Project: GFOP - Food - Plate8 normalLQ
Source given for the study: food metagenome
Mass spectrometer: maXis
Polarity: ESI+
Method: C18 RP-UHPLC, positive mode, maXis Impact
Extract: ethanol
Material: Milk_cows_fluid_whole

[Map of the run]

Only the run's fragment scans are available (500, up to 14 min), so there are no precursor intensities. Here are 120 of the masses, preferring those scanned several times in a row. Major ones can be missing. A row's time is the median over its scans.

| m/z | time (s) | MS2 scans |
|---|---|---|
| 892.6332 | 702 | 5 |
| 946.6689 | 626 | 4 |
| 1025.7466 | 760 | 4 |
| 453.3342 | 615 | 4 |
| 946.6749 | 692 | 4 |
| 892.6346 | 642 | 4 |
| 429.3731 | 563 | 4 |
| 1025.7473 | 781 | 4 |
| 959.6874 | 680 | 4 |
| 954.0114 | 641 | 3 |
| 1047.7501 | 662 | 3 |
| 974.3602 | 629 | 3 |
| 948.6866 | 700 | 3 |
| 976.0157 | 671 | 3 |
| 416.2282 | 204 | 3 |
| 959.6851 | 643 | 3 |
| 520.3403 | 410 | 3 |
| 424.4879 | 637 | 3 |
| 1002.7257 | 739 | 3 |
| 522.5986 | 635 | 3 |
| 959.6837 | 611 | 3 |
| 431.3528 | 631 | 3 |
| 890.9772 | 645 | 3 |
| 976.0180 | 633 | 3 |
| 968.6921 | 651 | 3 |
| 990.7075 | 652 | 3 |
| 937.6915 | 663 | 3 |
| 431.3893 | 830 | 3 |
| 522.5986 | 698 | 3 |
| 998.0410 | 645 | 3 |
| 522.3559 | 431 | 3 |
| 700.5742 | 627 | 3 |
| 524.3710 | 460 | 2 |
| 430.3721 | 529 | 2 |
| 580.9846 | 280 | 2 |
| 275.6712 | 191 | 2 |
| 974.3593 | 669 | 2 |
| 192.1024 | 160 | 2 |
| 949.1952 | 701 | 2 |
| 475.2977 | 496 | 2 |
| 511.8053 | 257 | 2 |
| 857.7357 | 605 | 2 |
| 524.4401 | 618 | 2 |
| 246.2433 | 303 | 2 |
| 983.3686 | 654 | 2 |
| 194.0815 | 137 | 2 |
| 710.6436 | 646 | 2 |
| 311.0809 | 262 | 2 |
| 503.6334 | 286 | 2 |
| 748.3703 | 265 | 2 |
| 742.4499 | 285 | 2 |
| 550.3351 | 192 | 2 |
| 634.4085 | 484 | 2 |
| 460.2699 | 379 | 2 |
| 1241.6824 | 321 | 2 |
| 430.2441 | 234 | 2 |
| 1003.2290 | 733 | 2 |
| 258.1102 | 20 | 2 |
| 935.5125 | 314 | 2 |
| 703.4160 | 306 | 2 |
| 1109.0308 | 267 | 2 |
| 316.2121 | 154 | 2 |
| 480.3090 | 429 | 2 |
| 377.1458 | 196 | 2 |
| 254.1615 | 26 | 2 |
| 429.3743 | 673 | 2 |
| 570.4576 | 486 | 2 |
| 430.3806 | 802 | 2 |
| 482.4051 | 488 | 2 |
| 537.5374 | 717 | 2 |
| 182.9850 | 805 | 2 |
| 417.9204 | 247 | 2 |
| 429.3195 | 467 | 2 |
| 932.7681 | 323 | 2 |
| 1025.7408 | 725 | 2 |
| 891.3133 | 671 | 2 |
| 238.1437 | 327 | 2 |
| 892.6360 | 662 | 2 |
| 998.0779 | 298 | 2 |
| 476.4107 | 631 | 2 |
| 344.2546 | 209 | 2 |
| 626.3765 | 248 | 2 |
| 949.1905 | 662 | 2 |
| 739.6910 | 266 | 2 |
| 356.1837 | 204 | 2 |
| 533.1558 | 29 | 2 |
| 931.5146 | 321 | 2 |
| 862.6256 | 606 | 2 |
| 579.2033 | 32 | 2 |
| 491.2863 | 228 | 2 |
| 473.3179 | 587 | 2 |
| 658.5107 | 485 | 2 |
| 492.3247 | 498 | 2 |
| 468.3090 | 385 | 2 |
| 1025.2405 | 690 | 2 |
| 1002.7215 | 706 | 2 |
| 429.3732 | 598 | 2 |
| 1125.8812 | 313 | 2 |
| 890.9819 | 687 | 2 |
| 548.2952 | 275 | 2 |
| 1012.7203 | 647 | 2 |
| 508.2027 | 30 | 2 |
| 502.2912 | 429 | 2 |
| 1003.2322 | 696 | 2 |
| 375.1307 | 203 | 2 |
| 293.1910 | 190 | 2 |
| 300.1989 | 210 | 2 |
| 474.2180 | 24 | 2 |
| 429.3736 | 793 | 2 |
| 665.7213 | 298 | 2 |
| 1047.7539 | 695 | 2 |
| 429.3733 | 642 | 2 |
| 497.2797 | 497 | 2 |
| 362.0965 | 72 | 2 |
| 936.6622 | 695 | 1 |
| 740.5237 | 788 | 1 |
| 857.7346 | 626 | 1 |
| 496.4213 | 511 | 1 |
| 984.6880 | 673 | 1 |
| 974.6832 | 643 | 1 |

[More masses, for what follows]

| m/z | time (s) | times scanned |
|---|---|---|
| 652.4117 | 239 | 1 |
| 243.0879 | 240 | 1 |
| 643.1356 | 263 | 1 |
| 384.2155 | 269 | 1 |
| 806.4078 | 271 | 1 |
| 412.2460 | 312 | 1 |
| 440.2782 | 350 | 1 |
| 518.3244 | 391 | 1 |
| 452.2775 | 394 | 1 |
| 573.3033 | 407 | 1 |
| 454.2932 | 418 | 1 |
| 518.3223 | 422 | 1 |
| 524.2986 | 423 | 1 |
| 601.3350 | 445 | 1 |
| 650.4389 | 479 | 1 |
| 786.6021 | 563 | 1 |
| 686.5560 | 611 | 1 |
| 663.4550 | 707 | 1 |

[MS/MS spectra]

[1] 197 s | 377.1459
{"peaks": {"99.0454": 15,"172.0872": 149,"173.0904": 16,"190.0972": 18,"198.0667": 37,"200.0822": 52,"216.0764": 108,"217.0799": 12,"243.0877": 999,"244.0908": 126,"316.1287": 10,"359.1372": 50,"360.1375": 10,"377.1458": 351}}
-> Riboflavin, C17H20N4O6, [M+H]+, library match (level 2). SMILES Cc1cc2nc3c(=O)[nH]c(=O)nc-3n(CC(O)C(O)C(O)CO)c2cc1C.
Peaks: 377.1458 precursor; 200.0822 C11H10N3O+; 198.0667 C11H8N3O+; 172.0872 C10H10N3+

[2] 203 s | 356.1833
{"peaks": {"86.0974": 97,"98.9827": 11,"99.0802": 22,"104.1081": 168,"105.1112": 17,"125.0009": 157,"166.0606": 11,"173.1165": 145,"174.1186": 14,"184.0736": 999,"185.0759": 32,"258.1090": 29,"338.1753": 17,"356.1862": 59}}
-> Likely the lipid LPC 6:0 (C14H30NO7P, [M+H]+). Estimated probability 0.75.
Peaks: 356.1862 precursor; 184.0736 C5H15NO4P+; 125.0009 C2H6O4P+; 104.1081 C5H14NO+; 86.0974 C5H12N+

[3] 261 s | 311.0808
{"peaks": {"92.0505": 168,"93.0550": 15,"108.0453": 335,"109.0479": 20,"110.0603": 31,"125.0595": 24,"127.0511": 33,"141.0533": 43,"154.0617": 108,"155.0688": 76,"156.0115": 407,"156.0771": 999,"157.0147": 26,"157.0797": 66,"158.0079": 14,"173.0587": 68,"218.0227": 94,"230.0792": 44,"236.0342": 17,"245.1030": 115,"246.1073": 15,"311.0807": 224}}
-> [M+H]+ of C12H14N4O4S, probably Sulfadimethoxine, COc1cc(NS(=O)(=O)c2ccc(N)cc2)nc(OC)n1. Estimated probability 0.79. Class: Benzene and substituted derivatives.
Structure candidates for C12H14N4O4S [M+H]+, most likely first: Sulfadimethoxine, COc1cc(NS(=O)(=O)c2ccc(N)cc2)nc(OC)n1, p=0.79; sulphamoprine, COc1cc(OC)nc(NS(=O)(=O)c2ccc(N)cc2)n1, p=0.09; Sulfadoxine, COc1ncnc(NS(=O)(=O)c2ccc(N)cc2)c1OC, p=0.05; something else, p=0.07
Peaks: 311.0807 precursor; 245.1030 C12H13N4O2+; 218.0227 C6H8N3O4S+ (piece *S(=O)(=O)Nc1cc(OC)nc(OC)n1); 156.0771 C6H10N3O2+ (piece *Nc1cc(OC)nc(OC)n1); 156.0115 C6H6NO2S+ (piece *S(=O)(=O)c1ccc(N)cc1); 154.0617 C6H8N3O2+ (piece *Nc1cc(OC)nc(OC)n1); 108.0453 C6H6NO+; 92.0505 C6H6N+ (piece *c1ccc(N)cc1)

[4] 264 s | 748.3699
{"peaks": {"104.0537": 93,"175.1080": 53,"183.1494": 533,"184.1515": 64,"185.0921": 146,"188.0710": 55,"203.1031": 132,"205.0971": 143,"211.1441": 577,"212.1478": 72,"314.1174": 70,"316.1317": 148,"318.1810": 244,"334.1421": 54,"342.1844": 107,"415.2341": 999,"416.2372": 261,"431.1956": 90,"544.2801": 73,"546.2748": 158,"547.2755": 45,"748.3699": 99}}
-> [M+H]+ of C35H53N7O9S; a weak lead is CSCCC(NC(=O)C(NC(=O)C(N)C(C)O)C(C)O)C(=O)N1CCCC1C(=O)NC(CC(C)C)C(=O)NC(Cc1c[nH]c2ccccc12)C(=O)O or something close to it. Estimated probability 0.56. Class: Carboxylic acids and derivatives.
Peaks: 748.3699 precursor; 334.1421 C17H16N7O+; 318.1810 C17H24N3O3+; 316.1317 C17H14N7+; 211.1441 C11H19N2O2+; 205.0971 C11H13N2O2+; 203.1031 C8H15N2O4+; 185.0921 C8H13N2O3+; 183.1494 C10H19N2O+; 175.1080 C7H15N2O3+; 104.0537 C4H10NS+

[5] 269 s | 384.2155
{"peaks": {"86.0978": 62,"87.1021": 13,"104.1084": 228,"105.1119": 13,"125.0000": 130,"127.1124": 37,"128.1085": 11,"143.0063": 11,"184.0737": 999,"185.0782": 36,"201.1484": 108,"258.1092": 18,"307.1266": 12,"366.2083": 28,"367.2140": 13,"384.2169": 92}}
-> Tentatively the lipid LPC 8:0 (C16H34NO7P, [M+H]+). Estimated probability 0.61.
Peaks: 384.2169 precursor; 201.1484 C11H21O3+; 184.0737 C5H15NO4P+; 125.0000 C2H6O4P+

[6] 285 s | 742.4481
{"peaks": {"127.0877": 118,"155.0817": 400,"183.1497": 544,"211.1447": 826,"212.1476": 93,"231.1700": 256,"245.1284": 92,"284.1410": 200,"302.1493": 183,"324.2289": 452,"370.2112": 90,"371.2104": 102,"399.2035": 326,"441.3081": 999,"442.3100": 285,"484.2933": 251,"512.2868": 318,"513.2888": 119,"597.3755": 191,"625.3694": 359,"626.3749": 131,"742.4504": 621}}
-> [M+H]+ of C38H59N7O8; a weak lead is CCC(C)C(NC(=O)C(NC(=O)C1CCCN1C(=O)C(Cc1ccccc1)NC(=O)C1CCCN1C(=O)CN)C(C)CC)C(=O)NC(C(=O)O)C(C)C or something close to it. Estimated probability 0.52. Class: Polypeptides.
Structure candidates for C38H59N7O8 [M+H]+, most likely first: CCC(C)C(NC(=O)C(NC(=O)C1CCCN1C(=O)C(Cc1ccccc1)NC(=O)C1CCCN1C(=O)CN)C(C)CC)C(=O)NC(C(=O)O)C(C)C, p=0.42; CCC(C)C(NC(=O)C1CCCN1C(=O)C(Cc1ccccc1)NC(=O)C1CCCN1C(=O)CN)C(=O)NC(CC(C)C)C(=O)NC(C(=O)O)C(C)C, p=0.12; something else, p=0.46
Peaks: 742.4504 precursor; 597.3755 C32H49N6O5+; 512.2868 C27H38N5O5+; 441.3081 C22H41N4O5+; 324.2289 C17H30N3O3+; 302.1493 C14H18N6O2+•; 245.1284 C14H17N2O2+; 231.1700 C11H23N2O3+; 211.1447 C11H19N2O2+; 183.1497 C10H19N2O+; 155.0817 C7H11N2O2+; 127.0877 C6H11N2O+

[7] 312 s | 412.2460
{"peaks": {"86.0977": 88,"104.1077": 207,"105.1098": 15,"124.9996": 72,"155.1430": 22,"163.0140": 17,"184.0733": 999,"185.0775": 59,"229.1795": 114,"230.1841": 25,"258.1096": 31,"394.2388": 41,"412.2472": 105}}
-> Level 3: LPC 10:0 | C18H38NO7P | [M+H]+.
Peaks: 412.2472 precursor; 229.1795 C13H25O3+; 184.0733 C5H15NO4P+; 124.9996 C2H6O4P+; 104.1077 C5H14NO+

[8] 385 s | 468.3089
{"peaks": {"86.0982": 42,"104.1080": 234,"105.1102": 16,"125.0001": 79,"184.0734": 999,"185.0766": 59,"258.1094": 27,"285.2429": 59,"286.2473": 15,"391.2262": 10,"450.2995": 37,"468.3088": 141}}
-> lysophosphatidylcholine; LPC 14:0; C22H46NO7P; [M+H]+.
Peaks: 468.3088 precursor; 285.2429 C17H33O3+; 184.0734 C5H15NO4P+; 125.0001 C2H6O4P+; 104.1080 C5H14NO+

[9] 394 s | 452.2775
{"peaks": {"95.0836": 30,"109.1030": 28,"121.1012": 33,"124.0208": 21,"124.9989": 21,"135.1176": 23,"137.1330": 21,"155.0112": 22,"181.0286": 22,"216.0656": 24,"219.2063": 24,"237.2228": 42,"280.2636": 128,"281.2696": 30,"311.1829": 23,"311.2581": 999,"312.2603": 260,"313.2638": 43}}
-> LPE 16:1, C21H42NO7P, [M+H]+; lysophosphatidylethanolamine by its class-specific fragments.
Peaks: 311.2581 C19H35O3+; 280.2636 C18H34NO+; 237.2228 C16H29O+

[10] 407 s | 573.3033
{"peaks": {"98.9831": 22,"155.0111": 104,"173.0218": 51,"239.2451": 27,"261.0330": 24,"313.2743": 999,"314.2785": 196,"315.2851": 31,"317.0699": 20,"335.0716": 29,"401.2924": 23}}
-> Likely the lipid LPI 16:0 (C25H49O12P, [M+H]+). Estimated probability 0.90.
Peaks: 313.2743 C19H37O3+; 173.0218 C3H10O6P+; 155.0111 C3H8O5P+

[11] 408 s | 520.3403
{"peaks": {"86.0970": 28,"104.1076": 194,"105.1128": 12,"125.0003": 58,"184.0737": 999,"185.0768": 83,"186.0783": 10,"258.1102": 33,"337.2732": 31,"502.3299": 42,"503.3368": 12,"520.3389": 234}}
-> lysophosphatidylcholine; LPC 18:2; C26H50NO7P; [M+H]+. Double-bond position and branching are not determined.
Peaks: 520.3389 precursor; 502.3299 C26H49NO6P+; 184.0737 C5H15NO4P+; 125.0003 C2H6O4P+; 104.1076 C5H14NO+

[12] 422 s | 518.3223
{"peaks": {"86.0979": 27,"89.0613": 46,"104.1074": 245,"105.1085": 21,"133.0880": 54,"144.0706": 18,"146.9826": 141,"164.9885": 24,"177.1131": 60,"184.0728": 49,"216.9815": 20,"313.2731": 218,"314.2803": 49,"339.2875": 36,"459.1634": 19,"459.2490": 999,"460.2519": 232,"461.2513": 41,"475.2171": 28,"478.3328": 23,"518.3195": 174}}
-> Lipid LPC 16:0 (C24H50NO7P, [M+Na]+); chains and positions are not fixed. Estimated probability 0.96.
Peaks: 518.3195 precursor; 459.2490 C21H41NaO7P+; 146.9826 C2H5NaO4P+; 104.1074 C5H14NO+

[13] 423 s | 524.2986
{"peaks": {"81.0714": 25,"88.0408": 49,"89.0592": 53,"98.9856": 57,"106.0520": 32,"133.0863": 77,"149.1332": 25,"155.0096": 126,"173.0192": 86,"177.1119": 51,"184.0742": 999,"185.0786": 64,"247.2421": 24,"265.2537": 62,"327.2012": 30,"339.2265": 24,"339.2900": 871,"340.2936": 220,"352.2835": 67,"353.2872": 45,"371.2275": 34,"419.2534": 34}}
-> Tentatively the lipid LPS 18:1 (C24H46NO9P, [M+H]+). Estimated probability 0.63.
Peaks: 339.2900 C21H39O3+; 265.2537 C18H33O+; 184.0742 C5H15NO4P+; 177.1119 C8H17O4+; 133.0863 C6H13O3+; 89.0592 C4H9O2+

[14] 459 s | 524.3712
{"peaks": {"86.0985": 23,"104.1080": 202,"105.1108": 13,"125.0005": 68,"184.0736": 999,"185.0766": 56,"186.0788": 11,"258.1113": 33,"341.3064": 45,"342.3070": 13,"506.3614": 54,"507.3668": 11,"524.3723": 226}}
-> Level 3: LPC 18:0 | C26H54NO7P | [M+H]+. Branching and the place of the chain on the backbone are not determined.
Peaks: 524.3723 precursor; 506.3614 C26H53NO6P+; 341.3064 C21H41O3+; 184.0736 C5H15NO4P+; 125.0005 C2H6O4P+; 104.1080 C5H14NO+

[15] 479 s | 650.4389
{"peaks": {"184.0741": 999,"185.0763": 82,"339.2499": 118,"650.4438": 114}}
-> Likely the lipid PC 25:1;O (C33H64NO9P, [M+H]+). Estimated probability 0.82.
Peaks: 650.4438 precursor; 184.0741 C5H15NO4P+

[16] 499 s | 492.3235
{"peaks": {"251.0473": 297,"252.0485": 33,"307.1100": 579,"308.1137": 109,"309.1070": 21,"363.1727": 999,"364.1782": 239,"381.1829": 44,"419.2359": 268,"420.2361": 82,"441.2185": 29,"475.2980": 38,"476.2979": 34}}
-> [M+NH4]+ of C28H43O4P; best candidate, uncertain: bis(2,4-ditert-butylphenyl) hydrogen phosphate, CC(C)(C)c1ccc(OP(=O)(O)Oc2ccc(C(C)(C)C)cc2C(C)(C)C)c(C(C)(C)C)c1. Estimated probability 0.64. Class: Organic phosphoric acids and derivatives.
Structure candidates for C28H43O4P [M+NH4]+, most likely first: bis(2,4-ditert-butylphenyl) hydrogen phosphate, CC(C)(C)c1ccc(OP(=O)(O)Oc2ccc(C(C)(C)C)cc2C(C)(C)C)c(C(C)(C)C)c1, p=0.64; bis(2,6-ditert-butylphenyl) hydrogen phosphate, CC(C)(C)c1cccc(C(C)(C)C)c1OP(=O)(O)Oc1c(C(C)(C)C)cccc1C(C)(C)C, p=0.04; bis(3,5-ditert-butylphenyl) hydrogen phosphate, CC(C)(C)c1cc(OP(=O)(O)Oc2cc(C(C)(C)C)cc(C(C)(C)C)c2)cc(C(C)(C)C)c1, p=0.03; something else, p=0.29
Peaks: 419.2359 C24H36O4P+; 363.1727 C20H28O4P+; 307.1100 C16H20O4P+; 251.0473 C12H12O4P+

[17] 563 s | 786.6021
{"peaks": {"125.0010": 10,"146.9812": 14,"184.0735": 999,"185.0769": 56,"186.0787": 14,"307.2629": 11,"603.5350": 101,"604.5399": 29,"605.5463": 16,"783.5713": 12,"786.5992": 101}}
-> Fragments are those of a phosphatidylcholine. Mass fits PC 36:2, C44H84NO8P, as [M+H]+. Only the total of carbons and double bonds is known.
Peaks: 786.5992 precursor; 603.5350 C39H71O4+; 184.0735 C5H15NO4P+

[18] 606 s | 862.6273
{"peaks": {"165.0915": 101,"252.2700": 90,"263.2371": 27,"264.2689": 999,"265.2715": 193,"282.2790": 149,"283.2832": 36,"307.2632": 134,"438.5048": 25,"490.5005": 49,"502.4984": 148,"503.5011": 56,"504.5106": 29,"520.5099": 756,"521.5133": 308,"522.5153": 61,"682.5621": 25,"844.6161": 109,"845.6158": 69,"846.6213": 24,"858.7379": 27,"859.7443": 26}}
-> Hex2Cer 18:1;O2/16:0, C46H87NO13, [M+H]+ (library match). Double-bond positions are not determined. Belongs to dihexosylceramide.
Peaks: 844.6161 C46H86NO12+; 682.5621 C40H76NO7+; 520.5099 C34H66NO2+; 502.4984 C34H64NO+; 490.5005 C33H64NO+; 282.2790 C18H36NO+; 264.2689 C18H34N+; 252.2700 C17H34N+

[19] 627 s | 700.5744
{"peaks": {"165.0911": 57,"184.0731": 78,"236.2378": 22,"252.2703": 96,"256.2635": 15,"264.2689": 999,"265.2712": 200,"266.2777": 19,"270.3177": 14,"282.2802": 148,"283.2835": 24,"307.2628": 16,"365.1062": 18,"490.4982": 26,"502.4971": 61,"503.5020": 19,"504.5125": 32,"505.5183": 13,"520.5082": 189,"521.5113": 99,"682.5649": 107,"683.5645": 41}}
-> Fragments are those of a hexosylceramide. Mass fits HexCer 18:1;O2/16:0, C40H77NO8, as [M+H]+. Double-bond positions are not determined.
Peaks: 682.5649 C40H76NO7+; 520.5082 C34H66NO2+; 282.2802 C18H36NO+; 264.2689 C18H34N+; 165.0911 C10H13O2+

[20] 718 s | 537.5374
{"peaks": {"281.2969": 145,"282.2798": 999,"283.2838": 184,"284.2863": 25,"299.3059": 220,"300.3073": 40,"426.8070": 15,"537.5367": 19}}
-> [M+H]+ of C34H68N2O2; a weak lead is N-[2-(hexadecanoylamino)ethyl]hexadecanamide, CCCCCCCCCCCCCCCC(=O)NCCNC(=O)CCCCCCCCCCCCCCC or something close to it. Estimated probability 0.68.
Peaks: 537.5367 precursor; 299.3059 C18H39N2O+; 282.2798 C18H36NO+

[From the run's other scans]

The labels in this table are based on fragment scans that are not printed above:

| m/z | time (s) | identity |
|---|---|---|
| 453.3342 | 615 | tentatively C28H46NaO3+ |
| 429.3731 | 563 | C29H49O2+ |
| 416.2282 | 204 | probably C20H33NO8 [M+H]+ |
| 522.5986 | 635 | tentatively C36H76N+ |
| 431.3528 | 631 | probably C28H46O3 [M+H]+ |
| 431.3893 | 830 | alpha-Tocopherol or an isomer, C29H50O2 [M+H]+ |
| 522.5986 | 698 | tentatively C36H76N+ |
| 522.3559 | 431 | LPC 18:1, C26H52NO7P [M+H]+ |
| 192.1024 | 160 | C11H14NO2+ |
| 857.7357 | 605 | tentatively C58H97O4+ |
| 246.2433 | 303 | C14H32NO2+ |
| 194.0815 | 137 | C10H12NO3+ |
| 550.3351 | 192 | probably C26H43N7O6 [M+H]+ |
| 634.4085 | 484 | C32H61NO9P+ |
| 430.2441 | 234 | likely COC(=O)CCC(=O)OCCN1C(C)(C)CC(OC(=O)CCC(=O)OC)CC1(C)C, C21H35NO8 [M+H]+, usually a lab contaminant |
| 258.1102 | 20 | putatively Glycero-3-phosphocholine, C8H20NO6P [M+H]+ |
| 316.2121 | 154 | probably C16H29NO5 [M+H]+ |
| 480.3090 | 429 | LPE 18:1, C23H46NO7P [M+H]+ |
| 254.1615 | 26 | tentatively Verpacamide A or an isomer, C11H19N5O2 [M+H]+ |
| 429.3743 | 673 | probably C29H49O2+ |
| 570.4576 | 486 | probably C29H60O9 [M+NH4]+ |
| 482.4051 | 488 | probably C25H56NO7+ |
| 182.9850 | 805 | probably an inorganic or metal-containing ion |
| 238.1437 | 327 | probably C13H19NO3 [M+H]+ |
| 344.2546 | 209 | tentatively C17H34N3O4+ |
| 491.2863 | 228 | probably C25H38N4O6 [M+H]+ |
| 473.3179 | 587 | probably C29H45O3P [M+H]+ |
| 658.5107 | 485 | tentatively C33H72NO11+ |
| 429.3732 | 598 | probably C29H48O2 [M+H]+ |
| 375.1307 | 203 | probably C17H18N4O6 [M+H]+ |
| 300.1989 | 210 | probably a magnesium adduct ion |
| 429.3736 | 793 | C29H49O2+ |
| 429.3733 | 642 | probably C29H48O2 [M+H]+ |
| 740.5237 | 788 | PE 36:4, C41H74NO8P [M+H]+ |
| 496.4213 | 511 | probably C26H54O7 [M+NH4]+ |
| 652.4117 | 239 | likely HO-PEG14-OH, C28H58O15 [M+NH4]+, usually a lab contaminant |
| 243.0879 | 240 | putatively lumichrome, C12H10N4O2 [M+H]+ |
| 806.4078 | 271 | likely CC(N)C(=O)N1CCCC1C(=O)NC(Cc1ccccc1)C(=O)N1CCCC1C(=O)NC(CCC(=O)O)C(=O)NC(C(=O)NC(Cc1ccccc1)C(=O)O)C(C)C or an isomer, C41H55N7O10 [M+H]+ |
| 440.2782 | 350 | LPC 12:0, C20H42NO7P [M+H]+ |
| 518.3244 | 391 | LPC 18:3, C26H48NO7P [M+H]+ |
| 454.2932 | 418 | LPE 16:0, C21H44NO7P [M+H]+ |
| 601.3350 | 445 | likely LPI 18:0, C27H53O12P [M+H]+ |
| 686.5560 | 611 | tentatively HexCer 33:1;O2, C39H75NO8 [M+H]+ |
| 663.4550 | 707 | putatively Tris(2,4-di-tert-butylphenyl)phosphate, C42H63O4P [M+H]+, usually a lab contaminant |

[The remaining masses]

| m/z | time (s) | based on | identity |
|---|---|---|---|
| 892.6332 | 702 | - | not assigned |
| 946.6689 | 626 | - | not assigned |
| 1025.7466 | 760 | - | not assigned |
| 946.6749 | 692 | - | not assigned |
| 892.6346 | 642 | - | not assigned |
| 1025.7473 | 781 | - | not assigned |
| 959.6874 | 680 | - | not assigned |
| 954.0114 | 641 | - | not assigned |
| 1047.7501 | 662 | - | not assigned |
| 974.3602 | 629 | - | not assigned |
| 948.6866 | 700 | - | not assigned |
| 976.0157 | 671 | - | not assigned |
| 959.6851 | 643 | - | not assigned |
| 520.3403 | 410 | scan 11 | LPC 18:2, C26H50NO7P [M+H]+ |
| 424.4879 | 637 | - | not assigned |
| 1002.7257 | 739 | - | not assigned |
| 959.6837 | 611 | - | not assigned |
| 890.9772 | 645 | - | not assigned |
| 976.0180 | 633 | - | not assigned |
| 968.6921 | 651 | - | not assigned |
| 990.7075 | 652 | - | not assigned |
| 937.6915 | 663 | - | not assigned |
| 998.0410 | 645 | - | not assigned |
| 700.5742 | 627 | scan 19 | HexCer 18:1;O2/16:0, C40H77NO8 [M+H]+ |
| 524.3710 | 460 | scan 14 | LPC 18:0, C26H54NO7P [M+H]+ |
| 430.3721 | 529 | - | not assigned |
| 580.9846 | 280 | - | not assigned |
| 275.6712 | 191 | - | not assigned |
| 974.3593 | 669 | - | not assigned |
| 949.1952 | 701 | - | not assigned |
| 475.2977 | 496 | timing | probably [M+H]+ of the molecule that gives 492.3247 (C28H43O4P), usually a lab contaminant |
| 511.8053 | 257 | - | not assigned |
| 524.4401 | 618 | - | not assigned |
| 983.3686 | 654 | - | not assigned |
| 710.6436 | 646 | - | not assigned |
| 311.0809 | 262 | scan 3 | likely Sulfadimethoxine, C12H14N4O4S [M+H]+, often an added standard |
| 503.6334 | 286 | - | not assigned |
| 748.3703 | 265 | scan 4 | tentatively CSCCC(NC(=O)C(NC(=O)C(N)C(C)O)C(C)O)C(=O)N1CCCC1C(=O)NC(CC(C)C)C(=O)NC(Cc1c[nH]c2ccccc12)C(=O)O or an isomer, C35H53N7O9S [M+H]+ |
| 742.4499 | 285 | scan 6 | tentatively CCC(C)C(NC(=O)C(NC(=O)C1CCCN1C(=O)C(Cc1ccccc1)NC(=O)C1CCCN1C(=O)CN)C(C)CC)C(=O)NC(C(=O)O)C(C)C or an isomer, C38H59N7O8 [M+H]+ |
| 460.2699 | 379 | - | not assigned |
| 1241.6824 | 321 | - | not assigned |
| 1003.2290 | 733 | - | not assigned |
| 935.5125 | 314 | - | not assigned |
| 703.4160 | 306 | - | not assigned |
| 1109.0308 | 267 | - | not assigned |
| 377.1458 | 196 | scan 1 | putatively Riboflavin, C17H20N4O6 [M+H]+ |
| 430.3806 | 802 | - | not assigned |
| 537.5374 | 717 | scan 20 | tentatively N-[2-(hexadecanoylamino)ethyl]hexadecanamide or an isomer, C34H68N2O2 [M+H]+, usually a lab contaminant |
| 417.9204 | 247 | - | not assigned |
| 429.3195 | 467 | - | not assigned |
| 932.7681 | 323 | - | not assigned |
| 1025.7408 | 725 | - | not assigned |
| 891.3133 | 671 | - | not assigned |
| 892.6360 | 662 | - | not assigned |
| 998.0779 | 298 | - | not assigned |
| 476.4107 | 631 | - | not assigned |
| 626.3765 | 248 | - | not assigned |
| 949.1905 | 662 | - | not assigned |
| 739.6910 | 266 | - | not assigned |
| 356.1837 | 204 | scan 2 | likely LPC 6:0, C14H30NO7P [M+H]+ |
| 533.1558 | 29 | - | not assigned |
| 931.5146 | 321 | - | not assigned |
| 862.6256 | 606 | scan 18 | putatively Hex2Cer 18:1;O2/16:0, C46H87NO13 [M+H]+ |
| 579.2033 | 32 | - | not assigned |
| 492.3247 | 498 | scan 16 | tentatively bis(2,4-ditert-butylphenyl) hydrogen phosphate, C28H43O4P [M+NH4]+, usually a lab contaminant |
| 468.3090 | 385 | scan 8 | LPC 14:0, C22H46NO7P [M+H]+ |
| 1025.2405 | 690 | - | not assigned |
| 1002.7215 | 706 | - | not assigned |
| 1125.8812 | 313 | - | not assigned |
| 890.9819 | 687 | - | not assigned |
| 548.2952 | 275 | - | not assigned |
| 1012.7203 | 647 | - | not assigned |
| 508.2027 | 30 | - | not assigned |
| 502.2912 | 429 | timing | probably [M+Na]+ of the molecule that gives 480.3090 (LPE 18:1) |
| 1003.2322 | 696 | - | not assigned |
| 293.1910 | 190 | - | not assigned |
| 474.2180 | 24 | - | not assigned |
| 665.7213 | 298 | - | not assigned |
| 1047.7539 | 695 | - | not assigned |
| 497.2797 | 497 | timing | probably [M+Na]+ of the molecule that gives 492.3247 (C28H43O4P), usually a lab contaminant |
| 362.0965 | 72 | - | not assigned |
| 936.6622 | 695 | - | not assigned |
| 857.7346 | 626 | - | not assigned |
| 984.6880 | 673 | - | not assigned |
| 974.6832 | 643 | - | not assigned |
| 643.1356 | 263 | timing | probably [2M+Na]+ of the molecule that gives 311.0809 (likely Sulfadimethoxine), often an added standard |
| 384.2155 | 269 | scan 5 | tentatively LPC 8:0, C16H34NO7P [M+H]+ |
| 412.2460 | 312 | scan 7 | LPC 10:0, C18H38NO7P [M+H]+ |
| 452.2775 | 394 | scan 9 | LPE 16:1, C21H42NO7P [M+H]+ |
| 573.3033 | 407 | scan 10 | likely LPI 16:0, C25H49O12P [M+H]+ |
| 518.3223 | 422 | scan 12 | LPC 16:0, C24H50NO7P [M+Na]+ |
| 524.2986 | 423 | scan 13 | tentatively LPS 18:1, C24H46NO9P [M+H]+ |
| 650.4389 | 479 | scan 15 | likely PC 25:1;O, C33H64NO9P [M+H]+ |
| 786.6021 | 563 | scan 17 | PC 36:2, C44H84NO8P [M+H]+ |

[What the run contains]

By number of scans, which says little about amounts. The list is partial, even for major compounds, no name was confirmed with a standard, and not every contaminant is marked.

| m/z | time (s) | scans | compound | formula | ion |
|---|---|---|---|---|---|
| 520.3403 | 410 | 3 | LPC 18:2 | C26H50NO7P | [M+H]+ |
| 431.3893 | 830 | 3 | alpha-Tocopherol or an isomer | C29H50O2 | [M+H]+ |
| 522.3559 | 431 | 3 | LPC 18:1 | C26H52NO7P | [M+H]+ |
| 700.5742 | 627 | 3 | HexCer 18:1;O2/16:0 | C40H77NO8 | [M+H]+ |
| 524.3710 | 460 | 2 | LPC 18:0 | C26H54NO7P | [M+H]+ |
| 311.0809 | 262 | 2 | likely Sulfadimethoxine, often an added standard | C12H14N4O4S | [M+H]+ |
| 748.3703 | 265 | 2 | tentatively CSCCC(NC(=O)C(NC(=O)C(N)C(C)O)C(C)O)C(=O)N1CCCC1C(=O)NC(CC(C)C)C(=O)NC(Cc1c[nH]c2ccccc12)C(=O)O or an isomer | C35H53N7O9S | [M+H]+ |
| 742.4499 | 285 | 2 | tentatively CCC(C)C(NC(=O)C(NC(=O)C1CCCN1C(=O)C(Cc1ccccc1)NC(=O)C1CCCN1C(=O)CN)C(C)CC)C(=O)NC(C(=O)O)C(C)C or an isomer | C38H59N7O8 | [M+H]+ |
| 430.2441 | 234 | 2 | likely COC(=O)CCC(=O)OCCN1C(C)(C)CC(OC(=O)CCC(=O)OC)CC1(C)C, usually a lab contaminant | C21H35NO8 | [M+H]+ |
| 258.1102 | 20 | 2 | putatively Glycero-3-phosphocholine | C8H20NO6P | [M+H]+ |
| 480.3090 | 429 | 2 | LPE 18:1 | C23H46NO7P | [M+H]+ |
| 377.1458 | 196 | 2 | putatively Riboflavin | C17H20N4O6 | [M+H]+ |
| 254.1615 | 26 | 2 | tentatively Verpacamide A or an isomer | C11H19N5O2 | [M+H]+ |
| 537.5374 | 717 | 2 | tentatively N-[2-(hexadecanoylamino)ethyl]hexadecanamide or an isomer, usually a lab contaminant | C34H68N2O2 | [M+H]+ |
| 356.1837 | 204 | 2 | likely LPC 6:0 | C14H30NO7P | [M+H]+ |
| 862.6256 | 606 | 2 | putatively Hex2Cer 18:1;O2/16:0 | C46H87NO13 | [M+H]+ |
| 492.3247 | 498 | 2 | tentatively bis(2,4-ditert-butylphenyl) hydrogen phosphate, usually a lab contaminant | C28H43O4P | [M+NH4]+ |
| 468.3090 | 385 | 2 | LPC 14:0 | C22H46NO7P | [M+H]+ |
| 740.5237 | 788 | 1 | PE 36:4 | C41H74NO8P | [M+H]+ |
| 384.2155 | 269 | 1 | tentatively LPC 8:0 | C16H34NO7P | [M+H]+ |
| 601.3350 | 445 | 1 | likely LPI 18:0 | C27H53O12P | [M+H]+ |
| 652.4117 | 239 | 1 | likely HO-PEG14-OH, usually a lab contaminant | C28H58O15 | [M+NH4]+ |
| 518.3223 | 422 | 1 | LPC 16:0 | C24H50NO7P | [M+Na]+ |
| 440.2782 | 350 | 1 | LPC 12:0 | C20H42NO7P | [M+H]+ |
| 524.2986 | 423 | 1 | tentatively LPS 18:1 | C24H46NO9P | [M+H]+ |
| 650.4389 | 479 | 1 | likely PC 25:1;O | C33H64NO9P | [M+H]+ |
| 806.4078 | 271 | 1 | likely CC(N)C(=O)N1CCCC1C(=O)NC(Cc1ccccc1)C(=O)N1CCCC1C(=O)NC(CCC(=O)O)C(=O)NC(C(=O)NC(Cc1ccccc1)C(=O)O)C(C)C or an isomer | C41H55N7O10 | [M+H]+ |
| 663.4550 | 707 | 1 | putatively Tris(2,4-di-tert-butylphenyl)phosphate, usually a lab contaminant | C42H63O4P | [M+H]+ |
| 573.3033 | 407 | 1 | likely LPI 16:0 | C25H49O12P | [M+H]+ |
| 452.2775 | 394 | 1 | LPE 16:1 | C21H42NO7P | [M+H]+ |
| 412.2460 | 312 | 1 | LPC 10:0 | C18H38NO7P | [M+H]+ |
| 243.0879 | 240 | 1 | putatively lumichrome | C12H10N4O2 | [M+H]+ |
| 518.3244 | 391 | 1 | LPC 18:3 | C26H48NO7P | [M+H]+ |
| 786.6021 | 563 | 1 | PC 36:2 | C44H84NO8P | [M+H]+ |
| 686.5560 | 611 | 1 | tentatively HexCer 33:1;O2 | C39H75NO8 | [M+H]+ |
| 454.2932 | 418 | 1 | LPE 16:0 | C21H44NO7P | [M+H]+ |